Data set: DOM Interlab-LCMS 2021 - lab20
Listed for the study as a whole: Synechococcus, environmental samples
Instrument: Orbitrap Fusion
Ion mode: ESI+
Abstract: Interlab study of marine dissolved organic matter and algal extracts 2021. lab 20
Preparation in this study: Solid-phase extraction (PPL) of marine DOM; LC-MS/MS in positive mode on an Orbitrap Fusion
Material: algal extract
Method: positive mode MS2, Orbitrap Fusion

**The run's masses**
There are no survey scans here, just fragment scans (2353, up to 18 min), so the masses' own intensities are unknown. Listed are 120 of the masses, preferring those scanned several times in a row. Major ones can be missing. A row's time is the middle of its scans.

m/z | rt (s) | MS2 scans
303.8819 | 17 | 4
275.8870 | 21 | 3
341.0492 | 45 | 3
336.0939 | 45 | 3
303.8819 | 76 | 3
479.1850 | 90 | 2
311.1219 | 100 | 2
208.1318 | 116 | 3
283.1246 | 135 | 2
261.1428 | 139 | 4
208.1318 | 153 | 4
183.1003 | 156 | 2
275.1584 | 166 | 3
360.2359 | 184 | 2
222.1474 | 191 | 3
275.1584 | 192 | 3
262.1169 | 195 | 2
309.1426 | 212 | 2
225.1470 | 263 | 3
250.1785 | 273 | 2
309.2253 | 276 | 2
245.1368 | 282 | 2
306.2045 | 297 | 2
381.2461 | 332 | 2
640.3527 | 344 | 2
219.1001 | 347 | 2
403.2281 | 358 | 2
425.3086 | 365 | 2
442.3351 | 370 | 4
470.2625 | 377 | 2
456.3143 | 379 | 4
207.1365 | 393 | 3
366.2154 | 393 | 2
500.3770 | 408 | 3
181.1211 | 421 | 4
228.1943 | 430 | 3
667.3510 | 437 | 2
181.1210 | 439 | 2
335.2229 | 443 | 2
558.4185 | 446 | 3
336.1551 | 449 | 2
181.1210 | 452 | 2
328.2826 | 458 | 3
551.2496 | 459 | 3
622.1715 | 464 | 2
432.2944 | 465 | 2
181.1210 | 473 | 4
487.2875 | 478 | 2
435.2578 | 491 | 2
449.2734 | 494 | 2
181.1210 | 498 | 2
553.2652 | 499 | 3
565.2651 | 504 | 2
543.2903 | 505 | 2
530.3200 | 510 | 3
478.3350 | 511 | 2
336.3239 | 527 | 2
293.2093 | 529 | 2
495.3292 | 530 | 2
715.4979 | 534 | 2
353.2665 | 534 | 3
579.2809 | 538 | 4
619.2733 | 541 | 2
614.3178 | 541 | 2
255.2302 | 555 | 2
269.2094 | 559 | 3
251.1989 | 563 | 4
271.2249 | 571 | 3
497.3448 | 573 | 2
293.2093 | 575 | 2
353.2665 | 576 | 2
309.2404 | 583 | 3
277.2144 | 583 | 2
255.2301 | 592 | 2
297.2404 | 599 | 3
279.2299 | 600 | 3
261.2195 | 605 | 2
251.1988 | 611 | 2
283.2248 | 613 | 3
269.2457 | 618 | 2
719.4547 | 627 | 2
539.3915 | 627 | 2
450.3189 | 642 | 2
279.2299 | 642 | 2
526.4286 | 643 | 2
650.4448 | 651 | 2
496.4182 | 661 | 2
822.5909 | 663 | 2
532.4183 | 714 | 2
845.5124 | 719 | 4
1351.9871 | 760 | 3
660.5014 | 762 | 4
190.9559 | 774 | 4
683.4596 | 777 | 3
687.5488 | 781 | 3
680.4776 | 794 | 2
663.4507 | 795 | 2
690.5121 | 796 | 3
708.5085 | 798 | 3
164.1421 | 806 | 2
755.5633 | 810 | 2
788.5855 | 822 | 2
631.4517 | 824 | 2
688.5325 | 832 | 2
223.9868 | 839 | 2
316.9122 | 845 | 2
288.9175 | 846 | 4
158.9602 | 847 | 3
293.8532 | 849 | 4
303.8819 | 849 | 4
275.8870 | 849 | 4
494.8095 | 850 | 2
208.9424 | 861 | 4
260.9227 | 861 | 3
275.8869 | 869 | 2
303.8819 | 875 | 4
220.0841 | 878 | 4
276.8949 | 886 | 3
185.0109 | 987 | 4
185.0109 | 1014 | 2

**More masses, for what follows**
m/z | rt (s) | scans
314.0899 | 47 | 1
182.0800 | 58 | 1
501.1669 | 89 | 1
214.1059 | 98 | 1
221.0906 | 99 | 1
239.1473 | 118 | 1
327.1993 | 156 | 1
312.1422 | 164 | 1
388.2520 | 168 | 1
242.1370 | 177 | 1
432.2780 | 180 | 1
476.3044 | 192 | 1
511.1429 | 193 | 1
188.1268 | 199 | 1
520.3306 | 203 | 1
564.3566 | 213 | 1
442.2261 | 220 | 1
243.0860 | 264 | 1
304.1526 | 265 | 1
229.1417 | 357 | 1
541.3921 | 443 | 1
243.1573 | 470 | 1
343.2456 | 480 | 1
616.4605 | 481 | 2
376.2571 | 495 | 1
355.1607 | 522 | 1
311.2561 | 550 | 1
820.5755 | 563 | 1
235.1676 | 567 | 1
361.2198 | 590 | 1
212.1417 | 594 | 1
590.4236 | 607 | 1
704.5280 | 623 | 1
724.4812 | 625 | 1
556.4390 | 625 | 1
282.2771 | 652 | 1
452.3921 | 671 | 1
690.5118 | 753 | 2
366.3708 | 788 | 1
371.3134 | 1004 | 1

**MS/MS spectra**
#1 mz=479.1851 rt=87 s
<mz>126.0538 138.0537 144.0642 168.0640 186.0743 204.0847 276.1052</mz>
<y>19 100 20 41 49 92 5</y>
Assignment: Likely (NAG)(NAM)-None, CC(=O)NC1C(OC2C(CO)OC(O)C(NC(C)=O)C2OC(C)C(=O)O)OC(CO)C(O)C1O or a close isomer (C19H32N2O13, [M+H-H2O]+). Class: Organooxygen compounds.
Possible structures (probability):
  (NAG)(NAM)-None, CC(=O)NC1C(OC2C(CO)OC(O)C(NC(C)=O)C2OC(C)C(=O)O)OC(CO)C(O)C1O as [M+H-H2O]+ (0.40)
  (NAG)(anNAM)-None, CC(=O)NC1C(OC2C3COC(O3)C(NC(C)=O)C2OC(C)C(=O)O)OC(CO)C(O)C1O as [M+H]+ (0.07)
  beta-MurNAc-(1->4)-GlcpNAc, CC(=O)NC1C(O)OC(CO)C(OC2OC(CO)C(O)C(OC(C)C(=O)O)C2NC(C)=O)C1O as [M+H-H2O]+ (0.07)
  CC(=O)NC1C(OC(=O)C(C)OC2C(O)C(CO)OC(O)C2NC(C)=O)OC(CO)C(O)C1O as [M+H-H2O]+ (0.03)
  something else (0.43)
Peak formulas, by exact mass:
  126.0538 C6H8NO2+
  138.0537 C7H8NO2+
  144.0642 C6H10NO3+
  168.0640 C8H10NO3+
  186.0743 C8H12NO4+
  204.0847 C8H14NO5+
  276.1052 C11H18NO7+

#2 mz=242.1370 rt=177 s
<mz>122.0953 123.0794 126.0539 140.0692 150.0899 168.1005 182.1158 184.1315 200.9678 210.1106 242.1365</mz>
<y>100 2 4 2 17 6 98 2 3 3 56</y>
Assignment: Tentatively C=C(C)C1CNC(C(=O)OC)C1CC(=O)OC (C12H19NO4, [M+H]+). Class: Carboxylic acids and derivatives.
Possible structures for C12H19NO4 [M+H]+ (probability):
  C=C(C)C1CNC(C(=O)OC)C1CC(=O)OC (0.61)
  something else (0.39)
Peak formulas, by exact mass:
  122.0953 C8H12N+
  150.0899 C9H12NO+ loss of C3H8O3
  168.1005 C9H14NO2+ loss of C3H6O2
  182.1158 C10H16NO2+ loss of C2H4O2
  242.1365 precursor

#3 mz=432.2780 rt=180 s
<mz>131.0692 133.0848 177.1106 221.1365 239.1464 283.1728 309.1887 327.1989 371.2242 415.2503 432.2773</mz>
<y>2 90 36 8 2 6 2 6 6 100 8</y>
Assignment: Nonaethylene glycol, OCCOCCOCCOCCOCCOCCOCCOCCOCCO; C18H38O10, [M+NH4]+. No standard was run. Class: Organooxygen compounds.
Possible structures for C18H38O10 [M+NH4]+ (probability):
  Nonaethylene glycol, OCCOCCOCCOCCOCCOCCOCCOCCOCCO (0.91)
  something else (0.09)
Peak formulas, by exact mass:
  133.0848 C6H13O3+ from *CCOCCOCCO
  177.1106 C8H17O4+ from *CCOCCOCCOCCO
  221.1365 C10H21O5+ from *CCOCCOCCOCCOCCO
  283.1728 C12H27O7+ from *OCCOCCOCCOCCOCCOCCO
  327.1989 C14H31O8+ from *OCCOCCOCCOCCOCCOCCOCCO
  371.2242 C16H35O9+ from *OCCOCCOCCOCCOCCOCCOCCOCCO
  415.2503 C18H39O10+ loss of NH3
  432.2773 precursor

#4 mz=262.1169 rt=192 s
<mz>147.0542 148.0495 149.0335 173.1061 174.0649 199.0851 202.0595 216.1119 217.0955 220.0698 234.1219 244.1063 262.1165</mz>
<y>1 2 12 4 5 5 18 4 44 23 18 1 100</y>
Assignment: [M+H]+ of Imazapyr (C13H15N3O3); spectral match. CC(C)C1(C)N=C(c2ncccc2C(=O)O)NC1=O.
Peak formulas, by exact mass:
  147.0542 C8H7N2O+
  148.0495 C7H6N3O+
  149.0335 C7H5N2O2+
  173.1061 C11H13N2+ loss of C2H3NO3
  174.0649 C9H8N3O+ loss of C4H8O2
  199.0851 C12H11N2O+ loss of CH5NO2
  202.0595 C10H8N3O2+ loss of C3H8O
  216.1119 C12H14N3O+ loss of CH2O2
  217.0955 C12H13N2O2+ loss of CH3NO
  220.0698 C10H10N3O3+ loss of C3H6
  234.1219 C12H16N3O2+ loss of CO
  244.1063 C13H14N3O2+ loss of H2O
  262.1165 precursor

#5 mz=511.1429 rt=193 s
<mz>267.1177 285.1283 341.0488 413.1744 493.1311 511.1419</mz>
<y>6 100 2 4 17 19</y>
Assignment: Tentatively the lipid SQMG 9:1;O2 (C18H32O13S, [M+Na]+). Another ion of the same compound would help confirm this.
Peak formulas, by exact mass:
  285.1283 C12H22NaO6+
  413.1744 C18H30NaO9+ loss of H2O4S
  493.1311 C18H30NaO12S+ loss of H2O
  511.1419 precursor

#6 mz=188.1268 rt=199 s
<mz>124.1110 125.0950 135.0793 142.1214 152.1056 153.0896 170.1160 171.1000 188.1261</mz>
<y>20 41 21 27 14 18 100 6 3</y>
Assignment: Tentatively 9-amino-9-oxononanoic acid, NC(=O)CCCCCCCC(=O)O (C9H17NO3, [M+H]+). Class: Fatty Acyls.
Possible structures for C9H17NO3 [M+H]+ (probability):
  9-amino-9-oxononanoic acid, NC(=O)CCCCCCCC(=O)O (0.50)
  8-amino-7-oxononanoic acid, CC(N)C(=O)CCCCCC(=O)O (0.07)
  8-amino-2-methyl-8-oxooctanoic acid, CC(CCCCCC(N)=O)C(=O)O (0.05)
  something else (0.38)
Peak formulas, by exact mass:
  124.1110 C8H14N+ loss of CH2O2 + H2O
  125.0950 C8H13O+ loss of CH5NO2
  135.0793 C9H11O+ loss of 2 H2O + NH3
  142.1214 C8H16NO+ loss of CH2O2
  152.1056 C9H14NO+ loss of 2 H2O
  153.0896 C9H13O2+ loss of H2O + NH3
  170.1160 C9H16NO2+ loss of H2O
  171.1000 C9H15O3+ loss of NH3
  188.1261 precursor

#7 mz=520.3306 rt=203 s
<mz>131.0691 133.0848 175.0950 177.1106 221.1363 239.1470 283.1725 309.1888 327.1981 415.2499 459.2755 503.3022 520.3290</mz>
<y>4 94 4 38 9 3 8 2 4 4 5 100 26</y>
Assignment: [M+NH4]+ of C22H46O12, probably undecaethylene glycol, OCCOCCOCCOCCOCCOCCOCCOCCOCCOCCOCCO. Class: Organooxygen compounds.
Possible structures for C22H46O12 [M+NH4]+ (probability):
  undecaethylene glycol, OCCOCCOCCOCCOCCOCCOCCOCCOCCOCCOCCO (0.82)
  something else (0.18)
Peak formulas, by exact mass:
  133.0848 C6H13O3+ from *CCOCCOCCO
  175.0950 C8H15O4+
  177.1106 C8H17O4+ from *CCOCCOCCOCCO
  221.1363 C10H21O5+ from *CCOCCOCCOCCOCCO
  283.1725 C12H27O7+ from *OCCOCCOCCOCCOCCOCCO
  459.2755 C20H43O11+ from *OCCOCCOCCOCCOCCOCCOCCOCCOCCOCCO
  503.3022 C22H47O12+ loss of NH3
  520.3290 precursor

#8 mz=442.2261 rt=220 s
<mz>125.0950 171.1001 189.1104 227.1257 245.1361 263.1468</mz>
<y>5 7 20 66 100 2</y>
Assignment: Tentatively the lipid MGMG 9:1;O2 (C18H32O11, [M+NH4]+).
Peak formulas, by exact mass:
  125.0950 C8H13O+
  171.1001 C9H15O3+
  189.1104 C9H17O4+
  227.1257 C12H19O4+
  245.1361 C12H21O5+

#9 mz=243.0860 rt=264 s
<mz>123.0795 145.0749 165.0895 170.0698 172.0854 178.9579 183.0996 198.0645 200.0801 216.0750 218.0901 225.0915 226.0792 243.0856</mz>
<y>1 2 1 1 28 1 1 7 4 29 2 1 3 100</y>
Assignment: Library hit: lumichrome; C12H10N4O2; [M+H]+; Cc1cc2nc3nc(O)nc(O)c3nc2cc1C. Compound class: Organoheterocyclic compounds / Pteridines and derivatives.
Peak formulas, by exact mass:
  145.0749 C9H9N2+ loss of C3H2N2O2
  170.0698 C10H8N3+ loss of C2H3NO2
  172.0854 C10H10N3+ loss of C2HNO2
  198.0645 C11H8N3O+ loss of CH3NO
  200.0801 C11H10N3O+ loss of HNCO
  216.0750 C11H10N3O2+ loss of HCN
  243.0856 precursor

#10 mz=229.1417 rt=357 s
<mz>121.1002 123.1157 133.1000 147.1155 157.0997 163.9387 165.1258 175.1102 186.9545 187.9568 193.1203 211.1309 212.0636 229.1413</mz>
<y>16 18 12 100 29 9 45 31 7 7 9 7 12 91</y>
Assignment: Tentatively the lipid FA 12:2;O2 (C12H20O4, [M+H]+).
Peak formulas, by exact mass:
  121.1002 C9H13+
  123.1157 C9H15+
  133.1000 C10H13+
  147.1155 C11H15+
  157.0997 C12H13+
  165.1258 C11H17O+ loss of CH2O2 + H2O
  175.1102 C12H15O+ loss of 3 H2O
  193.1203 C12H17O2+ loss of 2 H2O
  211.1309 C12H19O3+ loss of H2O
  229.1413 precursor

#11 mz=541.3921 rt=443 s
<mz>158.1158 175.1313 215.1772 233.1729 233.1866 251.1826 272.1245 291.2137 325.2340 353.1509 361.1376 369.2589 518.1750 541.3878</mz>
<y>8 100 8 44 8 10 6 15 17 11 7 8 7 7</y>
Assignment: Tentatively PPG (9), CC(O)COC(C)COC(C)COC(C)COC(C)COC(C)COC(C)COC(C)COC(C)CO (C27H56O10, [M+H]+). This scan alone may not settle the call.
Possible structures for C27H56O10 [M+H]+ (probability):
  PPG (9), CC(O)COC(C)COC(C)COC(C)COC(C)COC(C)COC(C)COC(C)COC(C)CO (0.56)
  something else (0.44)
Peak formulas, by exact mass:
  175.1313 C9H19O3+
  215.1772 C16H23+
  233.1729 C12H25O4+
  251.1826 C12H27O5+
  291.2137 C15H31O5+
  541.3878 precursor

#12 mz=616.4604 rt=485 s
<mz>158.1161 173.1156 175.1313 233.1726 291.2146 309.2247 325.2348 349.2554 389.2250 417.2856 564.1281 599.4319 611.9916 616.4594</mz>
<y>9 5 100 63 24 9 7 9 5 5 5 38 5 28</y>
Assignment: Tentatively PPG (10), CC(O)COC(C)COC(C)COC(C)COC(C)COC(C)COC(C)COC(C)COC(C)COC(C)CO or a related isomer (C30H62O11, [M+NH4]+).
Possible structures for C30H62O11 [M+NH4]+ (probability):
  PPG (10), CC(O)COC(C)COC(C)COC(C)COC(C)COC(C)COC(C)COC(C)COC(C)COC(C)CO (0.27)
  something else (0.73)
Peak formulas, by exact mass:
  158.1161 C8H16NO2+
  173.1156 C9H17O3+
  175.1313 C9H19O3+
  233.1726 C12H25O4+
  291.2146 C15H31O5+
  309.2247 C15H33O6+
  325.2348 C19H33O4+
  599.4319 C30H63O11+ loss of NH3
  616.4594 precursor

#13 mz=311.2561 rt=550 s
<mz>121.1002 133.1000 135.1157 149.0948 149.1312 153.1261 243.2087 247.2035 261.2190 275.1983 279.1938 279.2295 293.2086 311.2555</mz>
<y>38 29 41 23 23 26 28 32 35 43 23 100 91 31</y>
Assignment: Probably FA 18:2;O methyl ester, C19H34O3, as [M+H]+.
Peak formulas, by exact mass:
  121.1002 C9H13+
  133.1000 C10H13+
  135.1157 C10H15+
  149.0948 C10H13O+
  149.1312 C11H17+
  153.1261 C10H17O+
  243.2087 C18H27+
  247.2035 C17H27O+
  261.2190 C18H29O+
  279.2295 C18H31O2+ loss of CH4O
  311.2555 precursor

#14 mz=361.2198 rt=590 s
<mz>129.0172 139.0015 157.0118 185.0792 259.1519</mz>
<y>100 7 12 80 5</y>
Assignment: [M+H]+ of C18H32O7, probably Tributyl citrate, CCCCOC(=O)CC(O)(CC(=O)OCCCC)C(=O)OCCCC. Class: Carboxylic acids and derivatives.
Possible structures for C18H32O7 [M+H]+ (probability):
  Tributyl citrate, CCCCOC(=O)CC(O)(CC(=O)OCCCC)C(=O)OCCCC (0.82)
  tris(2-methylpropyl) 2-hydroxypropane-1,2,3-tricarboxylate, CC(C)COC(=O)CC(O)(CC(=O)OCC(C)C)C(=O)OCC(C)C (0.05)
  something else (0.13)
Peak formulas, by exact mass:
  129.0172 C5H5O4+
  157.0118 C6H5O5+
  185.0792 C9H13O4+
  259.1519 C13H23O5+

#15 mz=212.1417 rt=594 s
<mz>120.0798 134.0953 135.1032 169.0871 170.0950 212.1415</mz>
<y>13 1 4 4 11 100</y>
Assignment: Tentatively N-phenyl-4-propan-2-ylaniline, CC(C)c1ccc(Nc2ccccc2)cc1 (C15H17N, [M+H]+). Class: Benzene and substituted derivatives.
Possible structures for C15H17N [M+H]+ (probability):
  N-phenyl-4-propan-2-ylaniline, CC(C)c1ccc(Nc2ccccc2)cc1 (0.56)
  something else (0.44)
Peak formulas, by exact mass:
  120.0798 C8H10N+ loss of C7H8
  134.0953 C9H12N+ loss of C6H6
  135.1032 C9H13N+•
  169.0871 C12H11N+•
  170.0950 C12H12N+ loss of C3H6
  212.1415 precursor

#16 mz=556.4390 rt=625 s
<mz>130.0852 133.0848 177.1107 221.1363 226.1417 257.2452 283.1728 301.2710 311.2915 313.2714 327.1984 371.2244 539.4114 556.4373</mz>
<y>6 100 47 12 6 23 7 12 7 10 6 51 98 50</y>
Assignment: Tentatively Octaethylene glycol monododecyl ether, CCCCCCCCCCCCOCCOCCOCCOCCOCCOCCOCCOCCO or a related isomer (C28H58O9, [M+NH4]+). Class: Organooxygen compounds.
Peak formulas, by exact mass:
  133.0848 C6H13O3+
  177.1107 C8H17O4+
  221.1363 C10H21O5+
  226.1417 C12H20NO3+
  257.2452 C16H33O2+
  283.1728 C12H27O7+
  301.2710 C18H37O3+
  327.1984 C14H31O8+
  371.2244 C16H35O9+
  539.4114 C28H59O9+ loss of NH3
  556.4373 precursor

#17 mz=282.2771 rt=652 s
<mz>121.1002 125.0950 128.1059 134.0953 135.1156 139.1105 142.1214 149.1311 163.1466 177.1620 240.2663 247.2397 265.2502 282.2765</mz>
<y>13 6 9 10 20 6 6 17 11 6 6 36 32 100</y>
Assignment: Tentatively the lipid FA 18:1 amide (C18H35NO, [M+H]+).
Peak formulas, by exact mass:
  121.1002 C9H13+
  125.0950 C8H13O+
  128.1059 C7H14NO+
  135.1156 C10H15+
  139.1105 C9H15O+
  142.1214 C8H16NO+
  149.1311 C11H17+
  240.2663 C16H34N+ loss of C2H2O
  247.2397 C18H31+ loss of H2O + NH3
  265.2502 C18H33O+ loss of NH3
  282.2765 precursor

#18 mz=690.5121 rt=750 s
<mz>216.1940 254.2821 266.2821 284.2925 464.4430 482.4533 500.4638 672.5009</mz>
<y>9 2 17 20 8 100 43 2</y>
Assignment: Probably HexCer 31:1;O4, C37H71NO10, as [M+H]+.
Peak formulas, by exact mass:
  216.1940 C12H26NO2+
  266.2821 C18H36N+
  284.2925 C18H38NO+
  464.4430 C30H58NO2+
  482.4533 C30H60NO3+
  500.4638 C30H62NO4+

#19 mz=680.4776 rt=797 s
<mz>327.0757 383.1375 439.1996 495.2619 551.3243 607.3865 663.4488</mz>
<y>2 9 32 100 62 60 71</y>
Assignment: [M+NH4]+ of C42H63O4P, probably Tris(2,4-di-tert-butylphenyl)phosphate, CC(C)(C)c1ccc(OP(=O)(Oc2ccc(C(C)(C)C)cc2C(C)(C)C)Oc2ccc(C(C)(C)C)cc2C(C)(C)C)c(C(C)(C)C)c1. Class: Organic phosphoric acids and derivatives.
Possible structures for C42H63O4P [M+NH4]+ (probability):
  Tris(2,4-di-tert-butylphenyl)phosphate, CC(C)(C)c1ccc(OP(=O)(Oc2ccc(C(C)(C)C)cc2C(C)(C)C)Oc2ccc(C(C)(C)C)cc2C(C)(C)C)c(C(C)(C)C)c1 (0.72)
  tris(3,5-ditert-butylphenyl) phosphate, CC(C)(C)c1cc(OP(=O)(Oc2cc(C(C)(C)C)cc(C(C)(C)C)c2)Oc2cc(C(C)(C)C)cc(C(C)(C)C)c2)cc(C(C)(C)C)c1 (0.04)
  something else (0.24)
Peak formulas, by exact mass:
  383.1375 C22H24O4P+
  439.1996 C26H32O4P+
  495.2619 C30H40O4P+
  551.3243 C34H48O4P+
  607.3865 C38H56O4P+ loss of C4H11N
  663.4488 C42H64O4P+ loss of NH3

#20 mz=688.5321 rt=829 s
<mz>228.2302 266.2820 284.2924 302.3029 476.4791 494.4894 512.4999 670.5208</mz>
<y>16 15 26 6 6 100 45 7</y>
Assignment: Likely alpha-glucuronyl ceramide, CCCCCCCCCCCCCCCC(O)C(COC1OC(C(=O)O)C(O)C(O)C1O)NC(=O)CCCCCCCCCCCCC or a close isomer (C38H73NO9, [M+H]+). Class: Sphingolipids.
Peak formulas, by exact mass:
  228.2302 C14H30NO+
  266.2820 C18H36N+
  284.2924 C18H38NO+
  302.3029 C18H40NO2+
  476.4791 C32H62NO+
  494.4894 C32H64NO2+
  512.4999 C32H66NO3+
  670.5208 C38H72NO8+ loss of H2O

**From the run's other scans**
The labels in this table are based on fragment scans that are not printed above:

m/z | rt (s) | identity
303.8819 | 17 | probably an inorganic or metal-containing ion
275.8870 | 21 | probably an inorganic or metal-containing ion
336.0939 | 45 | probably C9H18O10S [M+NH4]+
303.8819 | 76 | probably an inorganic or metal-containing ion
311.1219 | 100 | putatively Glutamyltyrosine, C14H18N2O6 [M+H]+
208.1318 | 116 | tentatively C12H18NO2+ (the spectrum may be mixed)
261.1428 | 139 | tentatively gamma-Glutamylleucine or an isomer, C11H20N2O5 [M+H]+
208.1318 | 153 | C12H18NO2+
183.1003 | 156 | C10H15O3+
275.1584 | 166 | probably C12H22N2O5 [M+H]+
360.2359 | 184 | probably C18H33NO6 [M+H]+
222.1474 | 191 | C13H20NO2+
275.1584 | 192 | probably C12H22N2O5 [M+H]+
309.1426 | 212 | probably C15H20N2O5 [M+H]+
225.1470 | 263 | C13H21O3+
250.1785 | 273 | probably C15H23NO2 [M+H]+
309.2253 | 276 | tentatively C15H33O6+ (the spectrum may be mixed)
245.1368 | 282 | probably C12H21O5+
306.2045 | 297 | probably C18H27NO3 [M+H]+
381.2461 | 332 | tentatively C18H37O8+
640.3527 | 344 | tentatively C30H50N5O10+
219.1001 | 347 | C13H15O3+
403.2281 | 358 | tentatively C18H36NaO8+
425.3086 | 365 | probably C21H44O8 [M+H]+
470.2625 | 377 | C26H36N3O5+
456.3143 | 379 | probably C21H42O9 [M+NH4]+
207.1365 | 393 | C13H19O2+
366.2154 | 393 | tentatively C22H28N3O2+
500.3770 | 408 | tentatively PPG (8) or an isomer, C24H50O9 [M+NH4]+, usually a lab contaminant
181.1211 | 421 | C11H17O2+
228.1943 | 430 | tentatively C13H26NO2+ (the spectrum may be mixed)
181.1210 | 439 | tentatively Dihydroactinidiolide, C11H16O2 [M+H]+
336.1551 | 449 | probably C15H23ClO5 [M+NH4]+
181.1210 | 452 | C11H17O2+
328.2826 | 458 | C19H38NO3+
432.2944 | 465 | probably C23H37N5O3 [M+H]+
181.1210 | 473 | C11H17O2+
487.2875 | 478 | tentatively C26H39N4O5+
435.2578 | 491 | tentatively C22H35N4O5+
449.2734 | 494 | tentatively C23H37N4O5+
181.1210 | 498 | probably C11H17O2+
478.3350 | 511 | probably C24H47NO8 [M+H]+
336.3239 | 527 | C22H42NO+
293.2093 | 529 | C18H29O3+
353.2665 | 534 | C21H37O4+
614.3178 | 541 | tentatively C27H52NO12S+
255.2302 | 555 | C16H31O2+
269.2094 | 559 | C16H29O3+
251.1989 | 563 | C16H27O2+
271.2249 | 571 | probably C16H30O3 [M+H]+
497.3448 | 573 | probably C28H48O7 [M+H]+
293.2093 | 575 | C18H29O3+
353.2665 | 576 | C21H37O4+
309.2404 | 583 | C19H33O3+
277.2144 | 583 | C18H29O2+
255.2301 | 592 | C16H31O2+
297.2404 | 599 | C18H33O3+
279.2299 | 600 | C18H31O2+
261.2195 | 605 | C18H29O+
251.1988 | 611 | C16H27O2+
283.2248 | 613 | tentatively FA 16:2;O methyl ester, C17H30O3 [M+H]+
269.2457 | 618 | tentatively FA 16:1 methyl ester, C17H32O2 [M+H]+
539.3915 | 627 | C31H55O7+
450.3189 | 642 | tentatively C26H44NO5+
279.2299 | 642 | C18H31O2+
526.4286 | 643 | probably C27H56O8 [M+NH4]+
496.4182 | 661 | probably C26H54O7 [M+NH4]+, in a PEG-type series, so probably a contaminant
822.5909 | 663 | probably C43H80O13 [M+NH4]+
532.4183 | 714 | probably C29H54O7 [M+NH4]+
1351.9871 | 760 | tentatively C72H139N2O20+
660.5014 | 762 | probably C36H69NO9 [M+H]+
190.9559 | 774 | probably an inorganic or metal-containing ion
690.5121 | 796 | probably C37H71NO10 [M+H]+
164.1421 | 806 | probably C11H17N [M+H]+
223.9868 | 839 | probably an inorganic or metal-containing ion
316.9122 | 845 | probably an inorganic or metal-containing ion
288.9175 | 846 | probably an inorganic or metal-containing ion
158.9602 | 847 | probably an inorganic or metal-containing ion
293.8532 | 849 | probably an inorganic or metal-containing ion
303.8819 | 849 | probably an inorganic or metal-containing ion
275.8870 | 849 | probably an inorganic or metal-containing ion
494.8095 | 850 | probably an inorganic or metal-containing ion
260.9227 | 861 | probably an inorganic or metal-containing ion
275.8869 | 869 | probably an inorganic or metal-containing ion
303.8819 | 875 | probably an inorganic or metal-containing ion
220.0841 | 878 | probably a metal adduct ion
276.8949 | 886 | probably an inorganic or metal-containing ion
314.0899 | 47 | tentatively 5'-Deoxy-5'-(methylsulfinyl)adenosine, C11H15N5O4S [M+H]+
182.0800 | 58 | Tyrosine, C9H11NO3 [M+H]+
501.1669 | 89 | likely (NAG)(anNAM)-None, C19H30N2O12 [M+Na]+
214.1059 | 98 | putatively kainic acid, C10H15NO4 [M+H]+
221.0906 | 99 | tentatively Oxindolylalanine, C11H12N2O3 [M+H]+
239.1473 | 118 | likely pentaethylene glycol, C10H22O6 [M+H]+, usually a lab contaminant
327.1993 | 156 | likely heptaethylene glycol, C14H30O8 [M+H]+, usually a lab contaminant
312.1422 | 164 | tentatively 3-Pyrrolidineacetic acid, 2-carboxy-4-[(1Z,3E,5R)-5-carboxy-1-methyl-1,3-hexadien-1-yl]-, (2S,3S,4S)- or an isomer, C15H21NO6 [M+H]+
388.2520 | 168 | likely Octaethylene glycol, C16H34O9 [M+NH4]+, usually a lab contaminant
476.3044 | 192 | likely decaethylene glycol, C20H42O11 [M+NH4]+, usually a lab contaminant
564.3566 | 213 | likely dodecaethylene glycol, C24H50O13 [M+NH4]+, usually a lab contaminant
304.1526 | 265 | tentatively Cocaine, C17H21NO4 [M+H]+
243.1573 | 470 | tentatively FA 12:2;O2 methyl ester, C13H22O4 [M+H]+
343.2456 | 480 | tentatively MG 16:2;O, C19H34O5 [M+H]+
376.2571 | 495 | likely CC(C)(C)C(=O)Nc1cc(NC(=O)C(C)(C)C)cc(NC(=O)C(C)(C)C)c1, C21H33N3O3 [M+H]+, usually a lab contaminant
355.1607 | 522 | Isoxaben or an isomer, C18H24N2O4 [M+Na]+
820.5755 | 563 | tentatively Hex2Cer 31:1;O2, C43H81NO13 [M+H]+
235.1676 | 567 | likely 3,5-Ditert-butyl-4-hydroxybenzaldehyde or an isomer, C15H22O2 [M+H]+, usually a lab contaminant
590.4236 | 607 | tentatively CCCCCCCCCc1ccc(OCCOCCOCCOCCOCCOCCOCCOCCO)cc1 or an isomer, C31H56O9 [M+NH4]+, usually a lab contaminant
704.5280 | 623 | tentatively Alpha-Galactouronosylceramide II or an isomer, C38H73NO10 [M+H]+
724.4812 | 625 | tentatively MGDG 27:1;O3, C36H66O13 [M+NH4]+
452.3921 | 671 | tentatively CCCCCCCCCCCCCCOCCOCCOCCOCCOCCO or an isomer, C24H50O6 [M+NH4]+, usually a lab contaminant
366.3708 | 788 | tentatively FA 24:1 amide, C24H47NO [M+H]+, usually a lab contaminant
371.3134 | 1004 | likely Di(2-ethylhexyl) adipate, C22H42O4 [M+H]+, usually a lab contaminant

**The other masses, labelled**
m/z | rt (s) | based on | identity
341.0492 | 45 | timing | probably [M+Na]+ of the molecule that gives 336.0939 (C9H18O10S)
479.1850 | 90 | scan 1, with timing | likely (NAG)(NAM)-None or an isomer, C19H32N2O13 [M+H-H2O]+, though it may just be [M+H]+ of the molecule that gives 501.1669 (likely (NAG)(anNAM)-None)
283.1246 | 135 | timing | probably [M+Na]+ of the molecule that gives 261.1428 (tentatively gamma-Glutamylleucine or an isomer)
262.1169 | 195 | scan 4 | putatively Imazapyr, C13H15N3O3 [M+H]+
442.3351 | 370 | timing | probably [M+NH4]+ of the molecule that gives 425.3086 (C21H44O8)
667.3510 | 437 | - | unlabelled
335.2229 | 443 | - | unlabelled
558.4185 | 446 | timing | probably [M+NH4]+ of the molecule that gives 541.3921 (tentatively PPG (9)), usually a lab contaminant
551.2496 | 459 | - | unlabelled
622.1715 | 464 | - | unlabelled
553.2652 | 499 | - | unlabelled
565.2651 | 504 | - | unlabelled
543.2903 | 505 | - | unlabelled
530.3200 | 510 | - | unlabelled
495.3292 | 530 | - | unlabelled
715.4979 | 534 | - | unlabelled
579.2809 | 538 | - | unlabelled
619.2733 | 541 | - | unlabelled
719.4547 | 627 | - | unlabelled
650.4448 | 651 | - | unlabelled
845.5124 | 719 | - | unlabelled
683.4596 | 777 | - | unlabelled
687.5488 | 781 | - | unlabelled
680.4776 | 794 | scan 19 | likely Tris(2,4-di-tert-butylphenyl)phosphate, C42H63O4P [M+NH4]+, usually a lab contaminant
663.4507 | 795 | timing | probably [M+H]+ of the molecule that gives 680.4776 (likely Tris(2,4-di-tert-butylphenyl)phosphate), usually a lab contaminant
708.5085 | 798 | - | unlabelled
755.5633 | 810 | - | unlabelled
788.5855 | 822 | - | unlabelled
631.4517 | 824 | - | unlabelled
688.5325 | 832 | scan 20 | likely alpha-glucuronyl ceramide or an isomer, C38H73NO9 [M+H]+
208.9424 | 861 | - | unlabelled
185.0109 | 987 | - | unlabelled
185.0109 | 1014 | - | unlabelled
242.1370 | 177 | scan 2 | tentatively C=C(C)C1CNC(C(=O)OC)C1CC(=O)OC, C12H19NO4 [M+H]+
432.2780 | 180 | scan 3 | Nonaethylene glycol, C18H38O10 [M+NH4]+, usually a lab contaminant
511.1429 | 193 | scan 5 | tentatively SQMG 9:1;O2, C18H32O13S [M+Na]+
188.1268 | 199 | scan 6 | tentatively 9-amino-9-oxononanoic acid, C9H17NO3 [M+H]+
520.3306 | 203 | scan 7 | likely undecaethylene glycol, C22H46O12 [M+NH4]+, usually a lab contaminant
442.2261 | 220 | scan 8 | tentatively MGMG 9:1;O2, C18H32O11 [M+NH4]+
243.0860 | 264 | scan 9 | putatively lumichrome, C12H10N4O2 [M+H]+
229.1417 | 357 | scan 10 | tentatively FA 12:2;O2, C12H20O4 [M+H]+
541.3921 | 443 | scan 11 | tentatively PPG (9), C27H56O10 [M+H]+, usually a lab contaminant
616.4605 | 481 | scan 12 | tentatively PPG (10) or an isomer, C30H62O11 [M+NH4]+, usually a lab contaminant
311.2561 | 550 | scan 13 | likely FA 18:2;O methyl ester, C19H34O3 [M+H]+
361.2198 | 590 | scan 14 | likely Tributyl citrate, C18H32O7 [M+H]+, usually a lab contaminant
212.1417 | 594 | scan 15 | tentatively N-phenyl-4-propan-2-ylaniline, C15H17N [M+H]+, usually a lab contaminant
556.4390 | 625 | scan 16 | tentatively Octaethylene glycol monododecyl ether or an isomer, C28H58O9 [M+NH4]+, usually a lab contaminant
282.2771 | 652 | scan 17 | tentatively FA 18:1 amide, C18H35NO [M+H]+, usually a lab contaminant
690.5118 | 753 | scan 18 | likely HexCer 31:1;O4, C37H71NO10 [M+H]+

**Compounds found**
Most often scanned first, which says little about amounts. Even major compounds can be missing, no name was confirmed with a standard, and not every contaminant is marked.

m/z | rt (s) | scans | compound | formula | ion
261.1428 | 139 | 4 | tentatively gamma-Glutamylleucine or an isomer | C11H20N2O5 | [M+H]+
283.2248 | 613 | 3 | tentatively FA 16:2;O methyl ester | C17H30O3 | [M+H]+
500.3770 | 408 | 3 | tentatively PPG (8) or an isomer, usually a lab contaminant | C24H50O9 | [M+NH4]+
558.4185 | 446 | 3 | tentatively PPG (9), usually a lab contaminant | C27H56O10 | probably [M+NH4]+
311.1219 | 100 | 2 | putatively Glutamyltyrosine | C14H18N2O6 | [M+H]+
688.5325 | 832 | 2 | likely alpha-glucuronyl ceramide or an isomer | C38H73NO9 | [M+H]+
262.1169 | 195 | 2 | putatively Imazapyr | C13H15N3O3 | [M+H]+
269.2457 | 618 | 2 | tentatively FA 16:1 methyl ester | C17H32O2 | [M+H]+
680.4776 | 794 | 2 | likely Tris(2,4-di-tert-butylphenyl)phosphate, usually a lab contaminant | C42H63O4P | [M+NH4]+
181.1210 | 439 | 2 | tentatively Dihydroactinidiolide | C11H16O2 | [M+H]+
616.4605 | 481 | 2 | tentatively PPG (10) or an isomer, usually a lab contaminant | C30H62O11 | [M+NH4]+
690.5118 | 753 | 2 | likely HexCer 31:1;O4 | C37H71NO10 | [M+H]+
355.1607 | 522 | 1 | Isoxaben or an isomer | C18H24N2O4 | [M+Na]+
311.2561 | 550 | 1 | likely FA 18:2;O methyl ester | C19H34O3 | [M+H]+
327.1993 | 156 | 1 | likely heptaethylene glycol, usually a lab contaminant | C14H30O8 | [M+H]+
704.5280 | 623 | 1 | tentatively Alpha-Galactouronosylceramide II or an isomer | C38H73NO10 | [M+H]+
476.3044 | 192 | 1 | likely decaethylene glycol, usually a lab contaminant | C20H42O11 | [M+NH4]+
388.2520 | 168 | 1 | likely Octaethylene glycol, usually a lab contaminant | C16H34O9 | [M+NH4]+
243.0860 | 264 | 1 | putatively lumichrome | C12H10N4O2 | [M+H]+
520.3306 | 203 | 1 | likely undecaethylene glycol, usually a lab contaminant | C22H46O12 | [M+NH4]+
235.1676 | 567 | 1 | likely 3,5-Ditert-butyl-4-hydroxybenzaldehyde or an isomer, usually a lab contaminant | C15H22O2 | [M+H]+
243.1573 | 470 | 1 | tentatively FA 12:2;O2 methyl ester | C13H22O4 | [M+H]+
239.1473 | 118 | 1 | likely pentaethylene glycol, usually a lab contaminant | C10H22O6 | [M+H]+
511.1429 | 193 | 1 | tentatively SQMG 9:1;O2 | C18H32O13S | [M+Na]+
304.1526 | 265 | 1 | tentatively Cocaine | C17H21NO4 | [M+H]+
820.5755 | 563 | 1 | tentatively Hex2Cer 31:1;O2 | C43H81NO13 | [M+H]+
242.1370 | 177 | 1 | tentatively C=C(C)C1CNC(C(=O)OC)C1CC(=O)OC | C12H19NO4 | [M+H]+
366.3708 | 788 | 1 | tentatively FA 24:1 amide, usually a lab contaminant | C24H47NO | [M+H]+
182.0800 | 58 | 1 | Tyrosine | C9H11NO3 | [M+H]+
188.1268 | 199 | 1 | tentatively 9-amino-9-oxononanoic acid | C9H17NO3 | [M+H]+
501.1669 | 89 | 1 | likely (NAG)(anNAM)-None | C19H30N2O12 | [M+Na]+
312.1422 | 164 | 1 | tentatively 3-Pyrrolidineacetic acid, 2-carboxy-4-[(1Z,3E,5R)-5-carboxy-1-methyl-1,3-hexadien-1-yl]-, (2S,3S,4S)- or an isomer | C15H21NO6 | [M+H]+
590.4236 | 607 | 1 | tentatively CCCCCCCCCc1ccc(OCCOCCOCCOCCOCCOCCOCCOCCO)cc1 or an isomer, usually a lab contaminant | C31H56O9 | [M+NH4]+
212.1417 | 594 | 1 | tentatively N-phenyl-4-propan-2-ylaniline, usually a lab contaminant | C15H17N | [M+H]+
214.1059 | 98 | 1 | putatively kainic acid | C10H15NO4 | [M+H]+
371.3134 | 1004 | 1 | likely Di(2-ethylhexyl) adipate, usually a lab contaminant | C22H42O4 | [M+H]+
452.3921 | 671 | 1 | tentatively CCCCCCCCCCCCCCOCCOCCOCCOCCOCCO or an isomer, usually a lab contaminant | C24H50O6 | [M+NH4]+
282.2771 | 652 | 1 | tentatively FA 18:1 amide, usually a lab contaminant | C18H35NO | [M+H]+
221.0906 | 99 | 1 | tentatively Oxindolylalanine | C11H12N2O3 | [M+H]+
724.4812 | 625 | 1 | tentatively MGDG 27:1;O3 | C36H66O13 | [M+NH4]+
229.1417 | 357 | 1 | tentatively FA 12:2;O2 | C12H20O4 | [M+H]+
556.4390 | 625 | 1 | tentatively Octaethylene glycol monododecyl ether or an isomer, usually a lab contaminant | C28H58O9 | [M+NH4]+
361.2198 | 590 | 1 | likely Tributyl citrate, usually a lab contaminant | C18H32O7 | [M+H]+
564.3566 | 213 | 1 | likely dodecaethylene glycol, usually a lab contaminant | C24H50O13 | [M+NH4]+
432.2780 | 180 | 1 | Nonaethylene glycol, usually a lab contaminant | C18H38O10 | [M+NH4]+
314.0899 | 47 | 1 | tentatively 5'-Deoxy-5'-(methylsulfinyl)adenosine | C11H15N5O4S | [M+H]+
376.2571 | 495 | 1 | likely CC(C)(C)C(=O)Nc1cc(NC(=O)C(C)(C)C)cc(NC(=O)C(C)(C)C)c1, usually a lab contaminant | C21H33N3O3 | [M+H]+
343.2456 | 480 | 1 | tentatively MG 16:2;O | C19H34O5 | [M+H]+
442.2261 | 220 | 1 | tentatively MGMG 9:1;O2 | C18H32O11 | [M+NH4]+